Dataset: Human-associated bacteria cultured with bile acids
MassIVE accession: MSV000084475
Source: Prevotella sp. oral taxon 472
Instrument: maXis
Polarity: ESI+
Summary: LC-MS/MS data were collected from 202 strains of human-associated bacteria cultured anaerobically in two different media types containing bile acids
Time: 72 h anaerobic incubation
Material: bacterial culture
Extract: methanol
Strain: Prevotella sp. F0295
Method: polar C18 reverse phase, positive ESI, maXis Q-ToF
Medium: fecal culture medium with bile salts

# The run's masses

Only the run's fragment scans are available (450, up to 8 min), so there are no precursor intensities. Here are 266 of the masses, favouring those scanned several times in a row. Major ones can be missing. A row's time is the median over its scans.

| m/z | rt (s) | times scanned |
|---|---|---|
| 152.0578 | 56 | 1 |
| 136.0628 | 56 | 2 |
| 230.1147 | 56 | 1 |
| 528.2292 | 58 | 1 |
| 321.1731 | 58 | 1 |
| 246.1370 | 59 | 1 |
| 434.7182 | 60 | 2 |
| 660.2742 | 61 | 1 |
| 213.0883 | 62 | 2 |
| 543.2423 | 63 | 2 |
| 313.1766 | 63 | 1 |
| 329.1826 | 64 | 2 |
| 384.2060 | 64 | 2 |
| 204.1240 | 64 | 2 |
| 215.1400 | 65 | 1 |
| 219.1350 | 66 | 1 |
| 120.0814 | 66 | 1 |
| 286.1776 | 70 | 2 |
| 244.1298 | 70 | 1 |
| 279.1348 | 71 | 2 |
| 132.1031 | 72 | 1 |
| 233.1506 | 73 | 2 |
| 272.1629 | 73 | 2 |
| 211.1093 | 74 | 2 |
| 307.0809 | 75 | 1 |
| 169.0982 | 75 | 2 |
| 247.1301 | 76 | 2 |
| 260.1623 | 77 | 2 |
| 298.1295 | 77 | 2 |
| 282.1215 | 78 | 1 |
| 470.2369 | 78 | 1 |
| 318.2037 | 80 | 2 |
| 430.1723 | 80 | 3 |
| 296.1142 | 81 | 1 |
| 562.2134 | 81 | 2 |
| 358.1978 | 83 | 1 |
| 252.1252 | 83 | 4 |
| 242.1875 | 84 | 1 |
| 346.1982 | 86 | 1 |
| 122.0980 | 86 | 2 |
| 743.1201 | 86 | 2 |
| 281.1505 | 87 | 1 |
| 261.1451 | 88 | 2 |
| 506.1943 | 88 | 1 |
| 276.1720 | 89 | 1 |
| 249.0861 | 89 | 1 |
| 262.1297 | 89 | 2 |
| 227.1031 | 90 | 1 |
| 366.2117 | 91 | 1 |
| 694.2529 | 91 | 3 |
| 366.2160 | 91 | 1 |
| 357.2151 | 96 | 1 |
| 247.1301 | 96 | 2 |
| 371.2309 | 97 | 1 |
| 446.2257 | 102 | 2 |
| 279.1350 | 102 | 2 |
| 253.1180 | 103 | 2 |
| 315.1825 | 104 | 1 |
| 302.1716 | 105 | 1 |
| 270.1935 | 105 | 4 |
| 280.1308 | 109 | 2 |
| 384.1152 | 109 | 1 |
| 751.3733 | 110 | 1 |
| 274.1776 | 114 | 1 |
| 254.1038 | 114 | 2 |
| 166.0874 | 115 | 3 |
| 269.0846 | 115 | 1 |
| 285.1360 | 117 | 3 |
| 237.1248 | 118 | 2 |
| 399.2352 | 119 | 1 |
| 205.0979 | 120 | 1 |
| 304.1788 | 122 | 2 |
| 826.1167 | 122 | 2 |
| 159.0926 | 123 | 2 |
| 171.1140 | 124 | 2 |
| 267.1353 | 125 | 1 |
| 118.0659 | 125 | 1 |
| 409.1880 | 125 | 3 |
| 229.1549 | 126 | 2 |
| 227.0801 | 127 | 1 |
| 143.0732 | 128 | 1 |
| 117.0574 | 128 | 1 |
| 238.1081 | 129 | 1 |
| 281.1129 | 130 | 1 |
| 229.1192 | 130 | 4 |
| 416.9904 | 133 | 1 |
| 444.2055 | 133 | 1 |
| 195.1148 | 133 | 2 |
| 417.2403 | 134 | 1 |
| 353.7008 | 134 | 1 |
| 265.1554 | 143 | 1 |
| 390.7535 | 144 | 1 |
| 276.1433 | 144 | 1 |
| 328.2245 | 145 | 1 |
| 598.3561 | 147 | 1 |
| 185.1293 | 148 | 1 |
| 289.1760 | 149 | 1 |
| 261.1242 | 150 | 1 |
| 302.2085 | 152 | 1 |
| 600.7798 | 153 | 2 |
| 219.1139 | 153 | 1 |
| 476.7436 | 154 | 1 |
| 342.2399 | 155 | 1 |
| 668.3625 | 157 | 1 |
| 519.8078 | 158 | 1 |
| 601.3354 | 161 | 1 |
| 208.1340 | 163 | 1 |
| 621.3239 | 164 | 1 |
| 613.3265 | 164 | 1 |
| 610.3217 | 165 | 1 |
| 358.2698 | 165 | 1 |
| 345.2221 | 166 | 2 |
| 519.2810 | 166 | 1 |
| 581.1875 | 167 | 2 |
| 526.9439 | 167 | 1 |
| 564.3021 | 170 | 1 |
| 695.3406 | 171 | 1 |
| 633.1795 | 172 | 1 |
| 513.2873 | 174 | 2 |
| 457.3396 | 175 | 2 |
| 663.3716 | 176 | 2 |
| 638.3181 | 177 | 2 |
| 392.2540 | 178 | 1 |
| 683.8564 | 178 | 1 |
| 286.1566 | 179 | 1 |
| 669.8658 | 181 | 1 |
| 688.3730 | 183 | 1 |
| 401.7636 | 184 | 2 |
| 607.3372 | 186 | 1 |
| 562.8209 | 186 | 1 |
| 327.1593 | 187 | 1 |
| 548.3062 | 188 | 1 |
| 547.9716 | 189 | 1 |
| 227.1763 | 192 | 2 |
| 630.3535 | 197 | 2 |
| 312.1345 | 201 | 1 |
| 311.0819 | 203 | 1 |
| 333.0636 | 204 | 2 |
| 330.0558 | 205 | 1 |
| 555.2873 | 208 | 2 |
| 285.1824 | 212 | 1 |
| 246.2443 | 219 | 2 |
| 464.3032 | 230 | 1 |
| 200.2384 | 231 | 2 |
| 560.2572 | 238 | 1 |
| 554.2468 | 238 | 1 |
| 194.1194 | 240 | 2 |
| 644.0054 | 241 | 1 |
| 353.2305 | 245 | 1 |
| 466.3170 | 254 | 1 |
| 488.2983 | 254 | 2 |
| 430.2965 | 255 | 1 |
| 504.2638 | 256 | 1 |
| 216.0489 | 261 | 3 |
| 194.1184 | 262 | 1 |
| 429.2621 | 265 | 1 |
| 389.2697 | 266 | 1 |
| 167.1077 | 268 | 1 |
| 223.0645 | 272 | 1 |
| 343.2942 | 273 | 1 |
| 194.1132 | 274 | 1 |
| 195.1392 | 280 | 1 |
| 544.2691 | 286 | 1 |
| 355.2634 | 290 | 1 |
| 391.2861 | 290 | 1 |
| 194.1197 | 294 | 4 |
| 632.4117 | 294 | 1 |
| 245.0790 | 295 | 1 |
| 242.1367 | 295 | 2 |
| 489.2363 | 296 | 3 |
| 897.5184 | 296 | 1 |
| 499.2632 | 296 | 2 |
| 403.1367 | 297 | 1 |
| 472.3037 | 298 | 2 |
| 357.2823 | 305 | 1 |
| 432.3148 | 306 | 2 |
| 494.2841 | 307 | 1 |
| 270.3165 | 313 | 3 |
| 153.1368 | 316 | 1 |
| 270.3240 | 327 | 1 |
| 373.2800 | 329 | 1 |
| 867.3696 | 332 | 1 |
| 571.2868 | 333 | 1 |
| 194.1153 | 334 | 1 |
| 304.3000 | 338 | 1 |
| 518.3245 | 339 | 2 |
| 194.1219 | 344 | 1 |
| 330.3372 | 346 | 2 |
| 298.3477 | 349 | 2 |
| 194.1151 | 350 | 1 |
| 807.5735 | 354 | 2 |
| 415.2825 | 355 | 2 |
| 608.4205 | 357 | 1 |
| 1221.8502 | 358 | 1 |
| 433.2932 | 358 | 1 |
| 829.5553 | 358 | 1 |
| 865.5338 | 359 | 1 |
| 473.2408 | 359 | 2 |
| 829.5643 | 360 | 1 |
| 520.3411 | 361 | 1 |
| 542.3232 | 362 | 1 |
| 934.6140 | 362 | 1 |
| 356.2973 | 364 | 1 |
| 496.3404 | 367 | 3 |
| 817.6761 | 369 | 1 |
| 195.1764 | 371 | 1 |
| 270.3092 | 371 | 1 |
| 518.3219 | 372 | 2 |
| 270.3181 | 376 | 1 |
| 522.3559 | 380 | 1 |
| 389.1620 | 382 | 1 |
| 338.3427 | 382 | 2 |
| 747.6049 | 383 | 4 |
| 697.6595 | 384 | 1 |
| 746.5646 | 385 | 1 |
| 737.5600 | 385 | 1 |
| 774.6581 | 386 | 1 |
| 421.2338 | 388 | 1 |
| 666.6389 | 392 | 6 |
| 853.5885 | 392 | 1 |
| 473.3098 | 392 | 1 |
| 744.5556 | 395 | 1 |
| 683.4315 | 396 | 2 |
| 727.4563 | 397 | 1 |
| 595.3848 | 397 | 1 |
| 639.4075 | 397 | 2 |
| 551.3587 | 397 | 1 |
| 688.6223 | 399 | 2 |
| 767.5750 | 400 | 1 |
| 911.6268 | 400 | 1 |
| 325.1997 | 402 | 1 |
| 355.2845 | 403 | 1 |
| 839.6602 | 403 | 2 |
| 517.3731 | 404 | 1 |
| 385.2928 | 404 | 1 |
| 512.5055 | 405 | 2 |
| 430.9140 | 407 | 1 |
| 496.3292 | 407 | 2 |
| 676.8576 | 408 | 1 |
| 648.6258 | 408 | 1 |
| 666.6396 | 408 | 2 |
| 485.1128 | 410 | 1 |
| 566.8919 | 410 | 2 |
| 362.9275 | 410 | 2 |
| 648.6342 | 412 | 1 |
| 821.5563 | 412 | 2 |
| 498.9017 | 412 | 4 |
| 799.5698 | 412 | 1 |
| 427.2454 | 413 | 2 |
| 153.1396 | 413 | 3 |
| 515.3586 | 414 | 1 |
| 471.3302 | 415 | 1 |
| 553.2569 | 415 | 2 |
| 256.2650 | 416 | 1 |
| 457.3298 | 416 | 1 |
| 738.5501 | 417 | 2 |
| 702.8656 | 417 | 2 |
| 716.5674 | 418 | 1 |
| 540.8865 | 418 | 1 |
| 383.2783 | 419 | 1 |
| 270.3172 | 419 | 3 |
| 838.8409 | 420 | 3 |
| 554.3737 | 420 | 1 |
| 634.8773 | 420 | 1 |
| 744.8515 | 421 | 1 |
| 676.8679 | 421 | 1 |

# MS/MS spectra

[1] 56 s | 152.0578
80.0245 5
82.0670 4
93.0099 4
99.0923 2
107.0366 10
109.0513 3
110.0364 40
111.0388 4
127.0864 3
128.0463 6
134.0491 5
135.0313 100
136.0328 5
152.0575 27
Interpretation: Level 2: guanine | C5H5N5O | [M+H]+ | N=c1nc(O)c2nc[nH]c2[nH]1 Ambiguous: Isoguanine (Nc1nc(=O)[nH]c2nc[nH]c12) fits too. (Imidazopyrimidines).
Peak formulas, by exact mass:
  m/z 109.0513 C4H5N4+ (loss of HNCO)
  m/z 110.0364 C4H4N3O+ (loss of CH2N2)
  m/z 135.0313 C5H3N4O+ (loss of NH3)
  m/z 152.0575 precursor

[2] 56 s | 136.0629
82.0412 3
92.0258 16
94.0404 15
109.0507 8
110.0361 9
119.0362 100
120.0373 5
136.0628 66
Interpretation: C5H5N5, seen as [M+H]+. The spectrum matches Adenine, Nc1ncnc2[nH]cnc12 (MSI level 2).
Peak formulas, by exact mass:
  m/z 82.0412 C3H4N3+ (loss of C2H2N2)
  m/z 92.0258 C4H2N3+ (loss of CH4N2)
  m/z 94.0404 C4H4N3+ (loss of CH2N2)
  m/z 109.0507 C4H5N4+ (loss of HCN)
  m/z 119.0362 C5H3N4+ (loss of NH3)
  m/z 136.0628 precursor

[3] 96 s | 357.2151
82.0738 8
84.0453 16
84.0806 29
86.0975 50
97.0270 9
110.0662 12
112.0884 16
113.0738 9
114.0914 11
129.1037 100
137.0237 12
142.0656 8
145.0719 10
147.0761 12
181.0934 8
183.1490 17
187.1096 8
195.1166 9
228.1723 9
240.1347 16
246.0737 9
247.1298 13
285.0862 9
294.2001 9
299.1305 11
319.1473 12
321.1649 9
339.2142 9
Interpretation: [M+H]+ of C16H28N4O5; a weak lead is Ile-Pro-Gln, CCC(C)C(N)C(=O)N1CCCC1C(=O)NC(CCC(N)=O)C(=O)O or something close to it. A better scan would help confirm this. Estimated probability 0.52.
Chance of each structure for C16H28N4O5 [M+H]+:
  35% Ile-Pro-Gln, CCC(C)C(N)C(=O)N1CCCC1C(=O)NC(CCC(N)=O)C(=O)O
  18% Leu-Pro-Gln, CC(C)CC(N)C(=O)N1CCCC1C(=O)NC(CCC(N)=O)C(=O)O
  47% none of these
Peak formulas, by exact mass:
  m/z 84.0453 C4H6NO+
  m/z 84.0806 C5H10N+
  m/z 86.0975 C5H12N+
  m/z 112.0884 C5H10N3+
  m/z 114.0914 C6H12NO+
  m/z 129.1037 C6H13N2O+
  m/z 137.0237 C7H5O3+
  m/z 142.0656 C10H8N+
  m/z 145.0719 C4H9N4O2+
  m/z 147.0761 C5H11N2O3+
  m/z 181.0934 C4H13N4O4+
  m/z 183.1490 C10H19N2O+
  m/z 187.1096 C8H15N2O3+
  m/z 228.1723 C11H22N3O2+
  m/z 240.1347 C11H18N3O3+
  m/z 247.1298 C10H19N2O5+

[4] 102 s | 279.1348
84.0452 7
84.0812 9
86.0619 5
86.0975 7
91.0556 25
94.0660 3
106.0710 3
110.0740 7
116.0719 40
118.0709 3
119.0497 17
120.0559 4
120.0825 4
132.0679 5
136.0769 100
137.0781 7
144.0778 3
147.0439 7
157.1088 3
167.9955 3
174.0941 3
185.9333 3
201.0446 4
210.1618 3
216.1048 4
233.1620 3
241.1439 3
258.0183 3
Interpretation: Tentative: tyrosyl-proline (C14H18N2O4, [M+H]+), NC(Cc1ccc(O)cc1)C(=O)N1CCCC1C(=O)O, or a close isomer.
Peak formulas, by exact mass:
  m/z 84.0812 C5H10N+
  m/z 86.0975 C5H12N+
  m/z 91.0556 C7H7+
  m/z 116.0719 C5H10NO2+
  m/z 119.0497 C8H7O+
  m/z 120.0825 C8H10N+
  m/z 136.0769 C8H10NO+
  m/z 147.0439 C9H7O2+
  m/z 216.1048 C13H14NO2+ (loss of CH5NO2)

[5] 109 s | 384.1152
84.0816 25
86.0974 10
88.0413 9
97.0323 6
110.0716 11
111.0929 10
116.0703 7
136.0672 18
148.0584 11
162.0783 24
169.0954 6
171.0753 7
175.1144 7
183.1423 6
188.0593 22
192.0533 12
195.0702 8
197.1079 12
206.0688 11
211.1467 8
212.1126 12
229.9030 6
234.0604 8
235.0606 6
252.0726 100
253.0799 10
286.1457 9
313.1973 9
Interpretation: [M+H]+ of C14H17N5O8, probably S-N6-succinyladenosine, O=C(O)CC(Nc1ncnc2c1ncn2C1OC(CO)C(O)C1O)C(=O)O. Estimated probability 0.79.
Chance of each structure for C14H17N5O8 [M+H]+:
  79% S-N6-succinyladenosine, O=C(O)CC(Nc1ncnc2c1ncn2C1OC(CO)C(O)C1O)C(=O)O
  21% none of these
Peak formulas, by exact mass:
  m/z 84.0816 C5H10N+
  m/z 86.0974 C5H12N+
  m/z 88.0413 C3H6NO2+
  m/z 110.0716 C5H8N3+
  m/z 111.0929 C6H11N2+
  m/z 116.0703 C5H10NO2+
  m/z 197.1079 C13H13N2+
  m/z 253.0799 C6H13N4O7+

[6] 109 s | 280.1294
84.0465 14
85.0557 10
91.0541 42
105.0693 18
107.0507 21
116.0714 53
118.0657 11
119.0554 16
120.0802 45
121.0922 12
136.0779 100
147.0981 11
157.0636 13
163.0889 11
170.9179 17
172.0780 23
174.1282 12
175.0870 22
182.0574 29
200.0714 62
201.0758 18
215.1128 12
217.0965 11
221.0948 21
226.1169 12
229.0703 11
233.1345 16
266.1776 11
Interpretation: [M+H]+ of C13H17N3O4; a weak lead is asparaginyl-phenylalanine, NC(=O)CC(N)C(=O)NC(Cc1ccccc1)C(=O)O or something close to it. A better scan would help confirm this. Estimated probability 0.69.
Chance of each structure for C13H17N3O4 [M+H]+:
  32% asparaginyl-phenylalanine, NC(=O)CC(N)C(=O)NC(Cc1ccccc1)C(=O)O
  9% NC(=O)C(Cc1ccccc1)NC(=O)C(N)CC(=O)O
  59% none of these
Peak formulas, by exact mass:
  m/z 91.0541 C7H7+
  m/z 105.0693 C8H9+
  m/z 107.0507 C7H7O+
  m/z 116.0714 C5H10NO2+
  m/z 118.0657 C8H8N+
  m/z 120.0802 C8H10N+
  m/z 136.0779 C8H10NO+
  m/z 163.0889 C9H11N2O+
  m/z 172.0780 C11H10NO+
  m/z 174.1282 C12H16N+
  m/z 175.0870 C10H11N2O+
  m/z 182.0574 C7H8N3O3+ (loss of C6H10O)
  m/z 200.0714 C12H10NO2+
  m/z 217.0965 C12H13N2O2+ (loss of CH5NO2)
  m/z 221.0948 C11H13N2O3+ (loss of C2H5NO)

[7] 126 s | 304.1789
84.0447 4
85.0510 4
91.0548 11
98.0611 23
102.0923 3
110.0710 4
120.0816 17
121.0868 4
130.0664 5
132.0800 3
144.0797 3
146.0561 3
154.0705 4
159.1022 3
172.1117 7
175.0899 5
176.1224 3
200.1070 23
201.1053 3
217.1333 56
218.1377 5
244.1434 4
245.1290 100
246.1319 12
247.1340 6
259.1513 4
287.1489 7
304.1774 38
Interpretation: Likely N=C(N)NCCCC1NC(=O)C(Cc2ccccc2)NC1=O or a close isomer (C15H21N5O2, [M+H]+). Estimated probability 0.73. Likely class: Carboxylic acids and derivatives.
Peak formulas, by exact mass:
  m/z 91.0548 C7H7+
  m/z 98.0611 C5H8NO+
  m/z 120.0816 C8H10N+
  m/z 130.0664 C9H8N+
  m/z 172.1117 C12H14N+
  m/z 245.1290 C14H17N2O2+ (loss of CH5N3)
  m/z 304.1774 precursor

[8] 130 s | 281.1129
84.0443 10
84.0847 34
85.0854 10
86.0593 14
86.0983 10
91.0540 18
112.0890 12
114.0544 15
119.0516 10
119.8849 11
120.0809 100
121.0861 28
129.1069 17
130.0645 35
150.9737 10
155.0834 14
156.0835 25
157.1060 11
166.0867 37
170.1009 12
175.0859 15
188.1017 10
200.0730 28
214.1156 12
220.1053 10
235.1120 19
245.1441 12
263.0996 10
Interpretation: [M+H]+ of C13H16N2O5; a weak lead is Asp-Phe, NC(CC(=O)O)C(=O)NC(Cc1ccccc1)C(=O)O or something close to it. Estimated probability 0.56.
Peak formulas, by exact mass:
  m/z 84.0443 C4H6NO+
  m/z 86.0593 C4H8NO+
  m/z 86.0983 C5H12N+
  m/z 91.0540 C7H7+
  m/z 114.0544 C5H8NO2+
  m/z 120.0809 C8H10N+
  m/z 130.0645 C9H8N+
  m/z 155.0834 C7H11N2O2+
  m/z 166.0867 C9H12NO2+
  m/z 175.0859 C10H11N2O+
  m/z 200.0730 C12H10NO2+

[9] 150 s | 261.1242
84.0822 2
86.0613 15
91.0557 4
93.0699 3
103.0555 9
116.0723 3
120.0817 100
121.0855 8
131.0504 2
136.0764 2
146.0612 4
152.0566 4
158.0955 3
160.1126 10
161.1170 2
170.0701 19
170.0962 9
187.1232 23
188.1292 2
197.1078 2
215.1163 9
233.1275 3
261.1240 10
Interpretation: [M+H]+ of C14H16N2O3; best candidate, uncertain: cyclo(Phe-4-Hyp), O=C1C(Cc2ccccc2)N=C(O)C2CC(O)CN12. Estimated probability 0.54.
Chance of each structure for C14H16N2O3 [M+H]+:
  54% cyclo(Phe-4-Hyp), O=C1C(Cc2ccccc2)N=C(O)C2CC(O)CN12
  12% cyclo(-L-Phe-D-6-Hyp), O=C1C(Cc2ccccc2)N=C(O)C2(O)CCCN12
  7% 3S-hydroxylcyclo(S-Pro-S-Phe), O=C1NC(Cc2ccccc2)C(=O)N2C(O)CCC12
  4% O=C1NC(Cc2ccccc2)C(=O)N2CCC(O)C12
  23% none of these
Peak formulas, by exact mass:
  m/z 86.0613 C4H8NO+
  m/z 91.0557 C7H7+
  m/z 103.0555 C8H7+
  m/z 120.0817 C8H10N+
  m/z 146.0612 C9H8NO+
  m/z 160.1126 C11H14N+
  m/z 170.0962 C12H12N+ (loss of C2H5NO3)
  m/z 187.1232 C12H15N2+ (loss of C2H2O3)

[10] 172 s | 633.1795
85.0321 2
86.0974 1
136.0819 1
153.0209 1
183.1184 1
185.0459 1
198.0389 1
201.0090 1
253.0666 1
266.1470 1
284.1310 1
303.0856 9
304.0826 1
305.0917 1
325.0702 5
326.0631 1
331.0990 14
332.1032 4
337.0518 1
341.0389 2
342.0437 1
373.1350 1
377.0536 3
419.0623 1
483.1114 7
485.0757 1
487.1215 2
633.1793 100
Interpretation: Likely Hesperidin, COc1ccc(C2CC(=O)c3c(O)cc(OC4OC(COC5OC(C)C(O)C(O)C5O)C(O)C(O)C4O)cc3O2)cc1O or a close isomer (C28H34O15, [M+Na]+). Estimated probability 0.86. Likely class: Flavonoids.
Chance of each structure for C28H34O15 [M+Na]+:
  29% Hesperidin, COc1ccc(C2CC(=O)c3c(O)cc(OC4OC(COC5OC(C)C(O)C(O)C5O)C(O)C(O)C4O)cc3O2)cc1O
  10% Neohesperidin, COc1ccc(C2CC(=O)c3c(O)cc(OC4OC(CO)C(O)C(O)C4OC4OC(C)C(O)C(O)C4O)cc3O2)cc1O
  4% COc1cc(C2CC(=O)c3c(O)cc(OC4OC(CO)C(O)C(O)C4OC4OC(C)C(O)C(O)C4O)cc3O2)ccc1O
  57% none of these
Peak formulas, by exact mass:
  m/z 183.1184 C14H15+
  m/z 185.0459 C8H9O5+
  m/z 373.1350 C13H25O12+
  m/z 485.0757 C21H18NaO12+
  m/z 487.1215 C22H24NaO11+
  m/z 633.1793 precursor

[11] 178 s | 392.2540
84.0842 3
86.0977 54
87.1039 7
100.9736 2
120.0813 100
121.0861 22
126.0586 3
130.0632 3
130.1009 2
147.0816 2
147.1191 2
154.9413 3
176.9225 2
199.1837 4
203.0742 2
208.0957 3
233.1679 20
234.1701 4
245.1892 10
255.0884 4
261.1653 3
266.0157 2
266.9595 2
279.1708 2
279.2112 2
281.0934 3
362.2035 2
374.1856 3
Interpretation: [M+H]+ of C21H33N3O4; a weak lead is Phe-Leu-Ile, CCC(C)C(NC(=O)C(CC(C)C)NC(=O)C(N)Cc1ccccc1)C(=O)O or something close to it. Estimated probability 0.52. Likely class: Polypeptides.
Peak formulas, by exact mass:
  m/z 86.0977 C5H12N+
  m/z 120.0813 C8H10N+
  m/z 233.1679 C14H21N2O+

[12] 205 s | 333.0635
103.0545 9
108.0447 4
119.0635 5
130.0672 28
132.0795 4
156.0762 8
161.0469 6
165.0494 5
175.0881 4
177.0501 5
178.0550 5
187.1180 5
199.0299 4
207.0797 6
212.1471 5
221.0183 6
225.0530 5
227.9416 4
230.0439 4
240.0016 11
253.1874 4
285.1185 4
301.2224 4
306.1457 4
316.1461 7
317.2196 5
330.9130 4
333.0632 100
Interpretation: [M+Na]+ of C12H14N4O4S; best candidate, uncertain: Sulfadimethoxine, COc1cc(NS(=O)(=O)c2ccc(N)cc2)nc(OC)n1. This ion alone may not settle the call. Estimated probability 0.51.
Peak formulas, by exact mass:
  m/z 103.0545 C8H7+
  m/z 108.0447 C6H6NO+
  m/z 119.0635 C4H11N2S+
  m/z 130.0672 C9H8N+
  m/z 132.0795 C7H11NNa+
  m/z 165.0494 C8H9N2S+
  m/z 175.0881 C10H11N2O+
  m/z 177.0501 C9H9N2S+
  m/z 178.0550 C6H12NO3S+
  m/z 333.0632 precursor

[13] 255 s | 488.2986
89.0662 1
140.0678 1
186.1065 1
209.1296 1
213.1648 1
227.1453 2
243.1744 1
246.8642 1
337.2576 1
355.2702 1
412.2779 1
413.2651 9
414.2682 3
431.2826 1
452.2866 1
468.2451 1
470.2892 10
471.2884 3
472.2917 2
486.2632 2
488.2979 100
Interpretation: Likely glycocholic acid, CC(CCC(=O)NCC(=O)O)C1CCC2C3C(O)CC4CC(O)CCC4(C)C3CC(O)C12C or a close isomer (C26H43NO6, [M+Na]+). Estimated probability 0.77. Likely class: Steroids and steroid derivatives.
Chance of each structure for C26H43NO6 [M+Na]+:
  37% glycocholic acid, CC(CCC(=O)NCC(=O)O)C1CCC2C3C(O)CC4CC(O)CCC4(C)C3CC(O)C12C
  11% CC(CCC(=O)NCC(=O)O)C1CCC2C3CC(O)C4CC(O)CCC4(C)C3CC(O)C12C
  5% CC(CCC(=O)NCC(=O)O)C1CCC2C3(O)CCC4CC(O)CCC4(C)C3CC(O)C12C
  47% none of these
Peak formulas, by exact mass:
  m/z 140.0678 C5H11NNaO2+
  m/z 213.1648 C16H21+
  m/z 227.1453 C16H19O+
  m/z 413.2651 C24H38NaO4+ (loss of C2H5NO2)
  m/z 470.2892 C26H41NNaO5+ (loss of H2O)
  m/z 488.2979 precursor

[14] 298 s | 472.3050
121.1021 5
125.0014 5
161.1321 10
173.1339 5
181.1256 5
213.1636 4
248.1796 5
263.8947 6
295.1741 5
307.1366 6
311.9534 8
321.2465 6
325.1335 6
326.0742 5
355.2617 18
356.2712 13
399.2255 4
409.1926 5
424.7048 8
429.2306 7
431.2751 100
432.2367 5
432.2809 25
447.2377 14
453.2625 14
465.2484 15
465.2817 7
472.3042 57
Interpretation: Likely glycodeoxycholic acid, CC(CCC(=O)NCC(=O)O)C1CCC2C3CCC4CC(O)CCC4(C)C3CC(O)C12C or a close isomer (C26H43NO5, [M+Na]+). Estimated probability 0.82. Likely class: Steroids and steroid derivatives. A better scan would help confirm this.
Chance of each structure for C26H43NO5 [M+Na]+:
  31% glycodeoxycholic acid, CC(CCC(=O)NCC(=O)O)C1CCC2C3CCC4CC(O)CCC4(C)C3CC(O)C12C
  5% Glycohyodeoxycholic acid, CC(CCC(=O)NCC(=O)O)C1CCC2C3CC(O)C4CC(O)CCC4(C)C3CCC12C
  4% CC(CCC(=O)O)C1CCC2C3CCC4CC(OC(=O)CN)CCC4(C)C3CC(O)C12C
  60% none of these
Peak formulas, by exact mass:
  m/z 121.1021 C9H13+
  m/z 173.1339 C13H17+
  m/z 355.2617 C22H36NaO2+
  m/z 431.2751 C24H40NaO5+ (loss of C2H3N)
  m/z 472.3042 precursor

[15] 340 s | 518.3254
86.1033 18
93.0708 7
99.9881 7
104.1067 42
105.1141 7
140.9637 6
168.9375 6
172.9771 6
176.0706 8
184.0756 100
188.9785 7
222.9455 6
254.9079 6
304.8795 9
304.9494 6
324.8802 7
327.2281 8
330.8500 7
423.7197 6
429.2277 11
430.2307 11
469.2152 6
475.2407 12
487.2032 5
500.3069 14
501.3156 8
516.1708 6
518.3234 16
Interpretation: LPC 18:3, C26H48NO7P, [M+H]+; lysophosphatidylcholine by its class-specific fragments. The chain is known only by its carbons and double bonds.
Peak formulas, by exact mass:
  m/z 93.0708 C7H9+
  m/z 104.1067 C5H14NO+
  m/z 176.0706 C10H10NO2+
  m/z 518.3234 precursor

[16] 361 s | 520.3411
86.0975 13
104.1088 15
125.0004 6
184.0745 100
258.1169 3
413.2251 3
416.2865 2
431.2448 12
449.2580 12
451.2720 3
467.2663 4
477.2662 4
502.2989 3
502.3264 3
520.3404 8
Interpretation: Fragments are those of a lysophosphatidylcholine. Mass fits LPC 18:2, C26H50NO7P, as [M+H]+.
Peak formulas, by exact mass:
  m/z 86.0975 C5H12N+
  m/z 104.1088 C5H14NO+
  m/z 125.0004 C2H6O4P+
  m/z 184.0745 C5H15NO4P+
  m/z 520.3404 precursor

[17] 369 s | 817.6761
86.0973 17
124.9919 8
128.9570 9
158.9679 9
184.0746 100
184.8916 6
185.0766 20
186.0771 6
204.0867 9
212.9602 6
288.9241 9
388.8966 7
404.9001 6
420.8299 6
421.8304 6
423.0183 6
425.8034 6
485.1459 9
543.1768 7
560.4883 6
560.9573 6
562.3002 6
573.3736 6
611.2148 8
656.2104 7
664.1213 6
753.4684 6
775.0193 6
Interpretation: A weak lead: PC O-38:2, C46H90NO7P, [M+NH4]+. A better scan would help confirm this. Estimated probability 0.69.
Peak formulas, by exact mass:
  m/z 86.0973 C5H12N+
  m/z 184.0746 C5H15NO4P+

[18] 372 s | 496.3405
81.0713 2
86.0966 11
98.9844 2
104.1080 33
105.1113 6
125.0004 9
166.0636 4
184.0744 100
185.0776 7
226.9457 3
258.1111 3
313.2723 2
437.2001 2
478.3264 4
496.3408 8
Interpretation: [M+H]+ of LPC 16:0, C24H50NO7P (rule-based lipid annotation).
Peak formulas, by exact mass:
  m/z 86.0966 C5H12N+
  m/z 104.1080 C5H14NO+
  m/z 125.0004 C2H6O4P+
  m/z 166.0636 C5H13NO3P+
  m/z 184.0744 C5H15NO4P+
  m/z 496.3408 precursor

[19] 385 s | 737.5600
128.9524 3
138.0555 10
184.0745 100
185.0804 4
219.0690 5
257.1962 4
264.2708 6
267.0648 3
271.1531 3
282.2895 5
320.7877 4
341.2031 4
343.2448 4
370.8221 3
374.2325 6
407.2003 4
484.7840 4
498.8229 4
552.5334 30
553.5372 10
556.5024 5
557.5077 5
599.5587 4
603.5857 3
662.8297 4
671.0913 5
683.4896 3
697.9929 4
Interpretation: A weak lead: SM 37:5;O2, C42H77N2O6P, [M+H]+. Estimated probability 0.58.
Peak formulas, by exact mass:
  m/z 138.0555 C7H8NO2+
  m/z 184.0745 C5H15NO4P+
  m/z 264.2708 C18H34N+

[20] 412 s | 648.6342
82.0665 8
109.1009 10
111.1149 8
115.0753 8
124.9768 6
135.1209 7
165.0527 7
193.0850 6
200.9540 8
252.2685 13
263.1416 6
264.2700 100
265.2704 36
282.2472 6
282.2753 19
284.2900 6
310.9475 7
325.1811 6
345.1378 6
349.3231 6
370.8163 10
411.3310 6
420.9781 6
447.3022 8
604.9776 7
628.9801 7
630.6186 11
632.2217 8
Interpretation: Probably Cer 42:2;O2, C42H81NO3, as [M+H]+. Estimated probability 0.74.
Peak formulas, by exact mass:
  m/z 82.0665 C5H8N+
  m/z 109.1009 C8H13+
  m/z 115.0753 C6H11O2+
  m/z 252.2685 C17H34N+
  m/z 264.2700 C18H34N+
  m/z 630.6186 C42H80NO2+ (loss of H2O)

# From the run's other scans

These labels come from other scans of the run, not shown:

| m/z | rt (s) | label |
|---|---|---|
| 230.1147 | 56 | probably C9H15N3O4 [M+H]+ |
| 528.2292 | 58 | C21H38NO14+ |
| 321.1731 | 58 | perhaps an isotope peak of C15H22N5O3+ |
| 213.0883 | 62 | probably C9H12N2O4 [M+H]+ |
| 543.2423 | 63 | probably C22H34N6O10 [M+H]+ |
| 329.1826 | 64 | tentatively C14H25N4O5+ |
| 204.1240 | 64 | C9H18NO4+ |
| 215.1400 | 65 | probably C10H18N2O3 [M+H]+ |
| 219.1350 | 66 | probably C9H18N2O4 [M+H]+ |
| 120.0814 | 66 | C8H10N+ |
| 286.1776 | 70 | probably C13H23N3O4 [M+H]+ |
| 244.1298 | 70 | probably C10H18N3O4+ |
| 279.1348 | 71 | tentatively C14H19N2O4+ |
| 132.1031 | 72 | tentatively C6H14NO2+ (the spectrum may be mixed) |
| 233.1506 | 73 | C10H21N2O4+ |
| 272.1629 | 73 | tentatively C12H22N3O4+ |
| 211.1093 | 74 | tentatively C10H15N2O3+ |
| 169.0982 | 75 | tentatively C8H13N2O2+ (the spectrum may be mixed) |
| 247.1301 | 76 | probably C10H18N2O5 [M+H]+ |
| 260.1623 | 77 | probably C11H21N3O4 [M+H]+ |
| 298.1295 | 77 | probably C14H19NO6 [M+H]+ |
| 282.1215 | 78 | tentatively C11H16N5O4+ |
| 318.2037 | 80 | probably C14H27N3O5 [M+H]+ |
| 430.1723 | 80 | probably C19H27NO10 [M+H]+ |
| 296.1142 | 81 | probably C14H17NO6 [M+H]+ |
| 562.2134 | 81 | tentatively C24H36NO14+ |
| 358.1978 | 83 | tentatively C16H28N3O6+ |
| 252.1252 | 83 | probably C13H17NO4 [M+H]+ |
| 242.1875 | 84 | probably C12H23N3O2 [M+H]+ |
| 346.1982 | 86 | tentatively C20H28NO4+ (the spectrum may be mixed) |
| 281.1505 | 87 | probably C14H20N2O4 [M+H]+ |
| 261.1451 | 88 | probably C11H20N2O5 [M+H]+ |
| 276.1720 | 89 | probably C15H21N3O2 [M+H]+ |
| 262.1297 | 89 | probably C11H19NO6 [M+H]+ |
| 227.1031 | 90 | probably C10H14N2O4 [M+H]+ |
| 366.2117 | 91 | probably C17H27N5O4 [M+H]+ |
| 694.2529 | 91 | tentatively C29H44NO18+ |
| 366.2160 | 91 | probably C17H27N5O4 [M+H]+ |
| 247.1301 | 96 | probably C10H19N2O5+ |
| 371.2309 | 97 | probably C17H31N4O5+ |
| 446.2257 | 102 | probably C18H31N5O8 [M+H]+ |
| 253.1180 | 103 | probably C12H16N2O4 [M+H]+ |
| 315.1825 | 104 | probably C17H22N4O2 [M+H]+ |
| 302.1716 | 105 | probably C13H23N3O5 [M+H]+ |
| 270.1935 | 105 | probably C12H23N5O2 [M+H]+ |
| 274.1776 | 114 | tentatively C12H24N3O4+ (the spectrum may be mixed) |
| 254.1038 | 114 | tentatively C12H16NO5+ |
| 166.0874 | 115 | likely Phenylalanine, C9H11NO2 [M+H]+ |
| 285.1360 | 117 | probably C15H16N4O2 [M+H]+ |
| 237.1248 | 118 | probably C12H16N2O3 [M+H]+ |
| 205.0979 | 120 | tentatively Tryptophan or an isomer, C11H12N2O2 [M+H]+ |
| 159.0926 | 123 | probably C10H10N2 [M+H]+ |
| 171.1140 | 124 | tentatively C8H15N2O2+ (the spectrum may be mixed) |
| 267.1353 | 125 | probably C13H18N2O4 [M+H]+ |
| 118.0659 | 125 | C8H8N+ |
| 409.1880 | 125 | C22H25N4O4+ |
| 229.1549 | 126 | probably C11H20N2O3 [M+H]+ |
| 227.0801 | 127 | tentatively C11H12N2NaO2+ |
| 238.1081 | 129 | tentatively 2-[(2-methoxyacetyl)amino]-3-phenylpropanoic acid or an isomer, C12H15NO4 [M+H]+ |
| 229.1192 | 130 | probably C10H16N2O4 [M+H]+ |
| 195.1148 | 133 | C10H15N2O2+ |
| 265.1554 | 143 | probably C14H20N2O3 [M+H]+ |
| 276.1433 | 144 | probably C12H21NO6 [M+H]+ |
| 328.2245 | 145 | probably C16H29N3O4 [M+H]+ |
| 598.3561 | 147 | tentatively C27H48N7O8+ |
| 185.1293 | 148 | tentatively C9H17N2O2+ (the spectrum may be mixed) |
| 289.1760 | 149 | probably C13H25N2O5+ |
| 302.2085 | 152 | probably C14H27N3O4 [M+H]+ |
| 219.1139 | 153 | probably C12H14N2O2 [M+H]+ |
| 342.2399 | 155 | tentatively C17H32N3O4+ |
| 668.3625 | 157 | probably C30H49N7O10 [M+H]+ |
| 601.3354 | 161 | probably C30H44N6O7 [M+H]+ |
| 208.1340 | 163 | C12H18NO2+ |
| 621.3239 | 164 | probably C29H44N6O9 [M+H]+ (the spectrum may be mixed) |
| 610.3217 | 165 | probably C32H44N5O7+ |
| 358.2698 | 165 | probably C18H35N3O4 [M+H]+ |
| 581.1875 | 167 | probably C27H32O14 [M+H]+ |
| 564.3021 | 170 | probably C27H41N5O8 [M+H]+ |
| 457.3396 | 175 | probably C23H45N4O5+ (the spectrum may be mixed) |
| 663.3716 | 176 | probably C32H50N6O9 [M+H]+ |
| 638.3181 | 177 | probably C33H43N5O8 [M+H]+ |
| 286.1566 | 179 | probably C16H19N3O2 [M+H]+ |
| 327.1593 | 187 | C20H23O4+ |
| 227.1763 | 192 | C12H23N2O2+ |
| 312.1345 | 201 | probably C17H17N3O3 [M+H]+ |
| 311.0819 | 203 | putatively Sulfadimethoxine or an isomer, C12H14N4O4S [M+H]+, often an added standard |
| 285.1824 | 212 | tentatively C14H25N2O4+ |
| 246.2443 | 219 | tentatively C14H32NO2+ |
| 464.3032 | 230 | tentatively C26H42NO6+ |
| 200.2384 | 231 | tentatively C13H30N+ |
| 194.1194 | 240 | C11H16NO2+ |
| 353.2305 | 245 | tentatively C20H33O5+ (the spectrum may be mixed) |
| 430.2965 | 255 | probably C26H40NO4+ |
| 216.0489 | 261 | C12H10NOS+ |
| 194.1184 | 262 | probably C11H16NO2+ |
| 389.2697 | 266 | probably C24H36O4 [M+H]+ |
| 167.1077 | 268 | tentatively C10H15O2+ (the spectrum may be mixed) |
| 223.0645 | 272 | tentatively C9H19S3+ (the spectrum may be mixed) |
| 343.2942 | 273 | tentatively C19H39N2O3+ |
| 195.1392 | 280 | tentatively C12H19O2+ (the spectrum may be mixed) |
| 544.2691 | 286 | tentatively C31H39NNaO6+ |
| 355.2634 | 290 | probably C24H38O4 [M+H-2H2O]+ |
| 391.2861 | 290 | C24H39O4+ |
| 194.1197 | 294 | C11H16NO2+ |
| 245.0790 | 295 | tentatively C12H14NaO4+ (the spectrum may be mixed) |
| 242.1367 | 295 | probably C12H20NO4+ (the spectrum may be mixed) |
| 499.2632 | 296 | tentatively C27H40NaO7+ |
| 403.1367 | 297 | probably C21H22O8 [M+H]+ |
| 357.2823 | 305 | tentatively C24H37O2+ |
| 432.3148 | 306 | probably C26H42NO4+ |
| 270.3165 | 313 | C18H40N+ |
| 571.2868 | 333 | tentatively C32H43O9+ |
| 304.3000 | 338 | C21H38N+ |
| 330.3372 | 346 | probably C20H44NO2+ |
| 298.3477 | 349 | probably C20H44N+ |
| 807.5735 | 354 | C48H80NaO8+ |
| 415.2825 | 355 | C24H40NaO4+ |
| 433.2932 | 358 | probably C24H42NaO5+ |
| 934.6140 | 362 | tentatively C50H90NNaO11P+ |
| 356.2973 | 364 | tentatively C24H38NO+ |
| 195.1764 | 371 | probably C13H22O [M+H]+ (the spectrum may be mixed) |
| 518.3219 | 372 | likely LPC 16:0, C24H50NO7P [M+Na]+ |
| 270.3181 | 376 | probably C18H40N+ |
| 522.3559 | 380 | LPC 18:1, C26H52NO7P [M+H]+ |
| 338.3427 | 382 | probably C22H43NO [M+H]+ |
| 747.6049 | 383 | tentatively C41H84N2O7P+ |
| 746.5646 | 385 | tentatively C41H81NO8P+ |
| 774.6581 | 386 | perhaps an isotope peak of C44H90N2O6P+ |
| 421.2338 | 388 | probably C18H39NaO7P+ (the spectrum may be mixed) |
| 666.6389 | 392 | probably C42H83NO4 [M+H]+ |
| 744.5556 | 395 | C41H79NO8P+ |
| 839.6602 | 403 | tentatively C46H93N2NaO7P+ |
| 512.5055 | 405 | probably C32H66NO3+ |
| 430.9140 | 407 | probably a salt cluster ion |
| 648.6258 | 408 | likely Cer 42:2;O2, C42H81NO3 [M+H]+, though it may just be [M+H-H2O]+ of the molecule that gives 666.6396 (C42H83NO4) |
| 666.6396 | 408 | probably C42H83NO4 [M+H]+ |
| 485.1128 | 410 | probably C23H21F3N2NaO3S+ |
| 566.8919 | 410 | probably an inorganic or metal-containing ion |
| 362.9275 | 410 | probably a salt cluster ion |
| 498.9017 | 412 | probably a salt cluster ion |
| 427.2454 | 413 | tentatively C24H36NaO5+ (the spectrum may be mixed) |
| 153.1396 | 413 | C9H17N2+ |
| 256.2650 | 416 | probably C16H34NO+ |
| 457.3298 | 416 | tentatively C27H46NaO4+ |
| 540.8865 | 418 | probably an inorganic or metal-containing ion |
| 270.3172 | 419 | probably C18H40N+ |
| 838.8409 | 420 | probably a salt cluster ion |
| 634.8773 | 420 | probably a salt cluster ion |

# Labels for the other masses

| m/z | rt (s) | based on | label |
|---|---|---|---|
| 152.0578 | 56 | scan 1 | putatively guanine or an isomer, C5H5N5O [M+H]+ |
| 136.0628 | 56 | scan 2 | putatively Adenine, C5H5N5 [M+H]+ |
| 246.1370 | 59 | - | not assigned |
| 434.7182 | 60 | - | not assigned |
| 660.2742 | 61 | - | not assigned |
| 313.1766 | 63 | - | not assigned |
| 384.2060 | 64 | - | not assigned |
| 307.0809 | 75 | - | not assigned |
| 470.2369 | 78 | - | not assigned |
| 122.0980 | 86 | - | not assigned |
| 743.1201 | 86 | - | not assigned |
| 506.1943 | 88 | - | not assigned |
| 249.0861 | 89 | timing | probably [M+Na]+ of the molecule that gives 227.1031 (C10H14N2O4) |
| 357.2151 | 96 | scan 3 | tentatively Ile-Pro-Gln or an isomer, C16H28N4O5 [M+H]+ |
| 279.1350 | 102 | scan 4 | tentatively tyrosyl-proline or an isomer, C14H18N2O4 [M+H]+ |
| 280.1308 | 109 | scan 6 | tentatively asparaginyl-phenylalanine or an isomer, C13H17N3O4 [M+H]+ |
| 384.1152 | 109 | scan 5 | likely S-N6-succinyladenosine, C14H17N5O8 [M+H]+ |
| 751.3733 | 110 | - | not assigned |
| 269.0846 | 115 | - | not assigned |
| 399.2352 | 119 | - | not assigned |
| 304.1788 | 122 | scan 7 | likely N=C(N)NCCCC1NC(=O)C(Cc2ccccc2)NC1=O or an isomer, C15H21N5O2 [M+H]+ |
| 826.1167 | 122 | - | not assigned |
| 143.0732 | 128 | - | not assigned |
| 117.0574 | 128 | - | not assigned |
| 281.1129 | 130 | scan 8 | tentatively Asp-Phe or an isomer, C13H16N2O5 [M+H]+ |
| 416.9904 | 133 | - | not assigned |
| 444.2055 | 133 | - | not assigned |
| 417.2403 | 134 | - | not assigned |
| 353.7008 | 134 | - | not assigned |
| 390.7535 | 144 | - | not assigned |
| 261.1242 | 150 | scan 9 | tentatively cyclo(Phe-4-Hyp), C14H16N2O3 [M+H]+ |
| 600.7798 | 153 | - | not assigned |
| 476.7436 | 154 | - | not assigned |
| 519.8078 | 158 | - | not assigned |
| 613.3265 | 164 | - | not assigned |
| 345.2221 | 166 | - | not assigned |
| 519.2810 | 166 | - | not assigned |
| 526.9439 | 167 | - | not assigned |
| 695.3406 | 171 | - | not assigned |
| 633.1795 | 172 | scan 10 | likely Hesperidin or an isomer, C28H34O15 [M+Na]+ |
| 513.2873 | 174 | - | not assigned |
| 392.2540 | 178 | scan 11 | tentatively Phe-Leu-Ile or an isomer, C21H33N3O4 [M+H]+ |
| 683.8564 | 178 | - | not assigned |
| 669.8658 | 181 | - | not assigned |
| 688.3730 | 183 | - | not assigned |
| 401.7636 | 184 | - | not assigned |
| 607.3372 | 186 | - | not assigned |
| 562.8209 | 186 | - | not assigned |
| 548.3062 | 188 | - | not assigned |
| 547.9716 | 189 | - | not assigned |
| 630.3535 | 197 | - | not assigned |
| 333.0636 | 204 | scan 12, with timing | probably [M+Na]+ of the molecule that gives 311.0819 (putatively Sulfadimethoxine or an isomer), often an added standard |
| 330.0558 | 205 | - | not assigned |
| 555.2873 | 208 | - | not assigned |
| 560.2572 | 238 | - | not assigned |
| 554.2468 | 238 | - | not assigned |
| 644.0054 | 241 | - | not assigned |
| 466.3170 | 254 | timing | probably [M+H]+ of the molecule that gives 488.2983 (likely glycocholic acid or an isomer) |
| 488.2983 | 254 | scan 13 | likely glycocholic acid or an isomer, C26H43NO6 [M+Na]+ |
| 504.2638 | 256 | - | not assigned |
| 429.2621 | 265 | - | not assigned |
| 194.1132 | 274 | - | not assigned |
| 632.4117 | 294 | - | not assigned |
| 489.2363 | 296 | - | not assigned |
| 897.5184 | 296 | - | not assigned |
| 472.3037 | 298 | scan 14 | likely glycodeoxycholic acid or an isomer, C26H43NO5 [M+Na]+ |
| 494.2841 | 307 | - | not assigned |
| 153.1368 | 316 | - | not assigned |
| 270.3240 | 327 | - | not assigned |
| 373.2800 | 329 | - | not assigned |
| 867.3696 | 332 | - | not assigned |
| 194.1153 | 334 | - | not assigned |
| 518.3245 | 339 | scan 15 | LPC 18:3, C26H48NO7P [M+H]+ |
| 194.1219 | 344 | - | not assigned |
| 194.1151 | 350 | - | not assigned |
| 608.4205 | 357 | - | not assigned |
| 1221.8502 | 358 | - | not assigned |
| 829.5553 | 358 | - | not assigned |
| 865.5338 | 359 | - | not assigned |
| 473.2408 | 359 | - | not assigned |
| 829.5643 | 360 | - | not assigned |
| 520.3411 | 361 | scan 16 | LPC 18:2, C26H50NO7P [M+H]+ |
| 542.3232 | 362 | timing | probably [M+Na]+ of the molecule that gives 520.3411 (LPC 18:2) |
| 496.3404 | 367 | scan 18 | LPC 16:0, C24H50NO7P [M+H]+ |
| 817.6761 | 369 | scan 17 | tentatively PC O-38:2, C46H90NO7P [M+NH4]+ |
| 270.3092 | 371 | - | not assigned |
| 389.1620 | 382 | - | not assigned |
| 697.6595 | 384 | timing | probably [2M+Na]+ of the molecule that gives 338.3427 (C22H43NO) |
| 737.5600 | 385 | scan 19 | tentatively SM 37:5;O2, C42H77N2O6P [M+H]+ |
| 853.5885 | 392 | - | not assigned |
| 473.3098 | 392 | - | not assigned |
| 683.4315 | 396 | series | probably an ethoxylated polymer, in a series with steps of C2H4O |
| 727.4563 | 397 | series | probably an ethoxylated polymer, in a series with steps of C2H4O |
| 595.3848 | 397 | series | probably an ethoxylated polymer, in a series with steps of C2H4O |
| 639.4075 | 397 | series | probably an ethoxylated polymer, in a series with steps of C2H4O |
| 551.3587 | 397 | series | probably an ethoxylated polymer, in a series with steps of C2H4O |
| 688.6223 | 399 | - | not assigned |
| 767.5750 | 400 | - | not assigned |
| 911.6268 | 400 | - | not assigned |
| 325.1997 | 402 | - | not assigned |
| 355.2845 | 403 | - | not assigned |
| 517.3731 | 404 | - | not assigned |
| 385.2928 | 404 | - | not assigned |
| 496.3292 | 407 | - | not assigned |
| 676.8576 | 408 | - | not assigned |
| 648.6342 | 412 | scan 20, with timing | likely Cer 42:2;O2, C42H81NO3 [M+H]+, though it may just be [M+H-H2O]+ of the molecule that gives 666.6396 (C42H83NO4) |
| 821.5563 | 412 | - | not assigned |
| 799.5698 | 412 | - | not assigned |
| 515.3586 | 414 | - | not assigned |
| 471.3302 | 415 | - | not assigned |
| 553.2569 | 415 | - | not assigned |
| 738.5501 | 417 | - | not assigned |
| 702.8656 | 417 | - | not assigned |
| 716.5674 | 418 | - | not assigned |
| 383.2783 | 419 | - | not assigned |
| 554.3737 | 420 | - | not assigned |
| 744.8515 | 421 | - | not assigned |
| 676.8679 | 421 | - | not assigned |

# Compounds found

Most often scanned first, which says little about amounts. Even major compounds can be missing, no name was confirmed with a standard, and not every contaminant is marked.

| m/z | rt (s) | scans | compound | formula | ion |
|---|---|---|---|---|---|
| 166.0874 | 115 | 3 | likely Phenylalanine | C9H11NO2 | [M+H]+ |
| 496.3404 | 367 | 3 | LPC 16:0 | C24H50NO7P | [M+H]+ |
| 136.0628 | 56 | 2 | putatively Adenine | C5H5N5 | [M+H]+ |
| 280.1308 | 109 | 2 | tentatively asparaginyl-phenylalanine or an isomer | C13H17N3O4 | [M+H]+ |
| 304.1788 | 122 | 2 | likely N=C(N)NCCCC1NC(=O)C(Cc2ccccc2)NC1=O or an isomer | C15H21N5O2 | [M+H]+ |
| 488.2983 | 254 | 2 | likely glycocholic acid or an isomer | C26H43NO6 | [M+Na]+ |
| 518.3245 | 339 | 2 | LPC 18:3 | C26H48NO7P | [M+H]+ |
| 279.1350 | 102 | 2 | tentatively tyrosyl-proline or an isomer | C14H18N2O4 | [M+H]+ |
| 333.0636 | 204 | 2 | putatively Sulfadimethoxine or an isomer, often an added standard | C12H14N4O4S | probably [M+Na]+ |
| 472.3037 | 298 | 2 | likely glycodeoxycholic acid or an isomer | C26H43NO5 | [M+Na]+ |
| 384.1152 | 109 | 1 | likely S-N6-succinyladenosine | C14H17N5O8 | [M+H]+ |
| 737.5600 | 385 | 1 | tentatively SM 37:5;O2 | C42H77N2O6P | [M+H]+ |
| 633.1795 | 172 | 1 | likely Hesperidin or an isomer | C28H34O15 | [M+Na]+ |
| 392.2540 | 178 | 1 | tentatively Phe-Leu-Ile or an isomer | C21H33N3O4 | [M+H]+ |
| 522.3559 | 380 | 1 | LPC 18:1 | C26H52NO7P | [M+H]+ |
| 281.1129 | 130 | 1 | tentatively Asp-Phe or an isomer | C13H16N2O5 | [M+H]+ |
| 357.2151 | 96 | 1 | tentatively Ile-Pro-Gln or an isomer | C16H28N4O5 | [M+H]+ |
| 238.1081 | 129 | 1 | tentatively 2-[(2-methoxyacetyl)amino]-3-phenylpropanoic acid or an isomer | C12H15NO4 | [M+H]+ |
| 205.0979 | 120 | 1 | tentatively Tryptophan or an isomer | C11H12N2O2 | [M+H]+ |
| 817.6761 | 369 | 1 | tentatively PC O-38:2 | C46H90NO7P | [M+NH4]+ |
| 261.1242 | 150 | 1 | tentatively cyclo(Phe-4-Hyp) | C14H16N2O3 | [M+H]+ |
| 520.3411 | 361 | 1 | LPC 18:2 | C26H50NO7P | [M+H]+ |
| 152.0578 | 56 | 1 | putatively guanine or an isomer | C5H5N5O | [M+H]+ |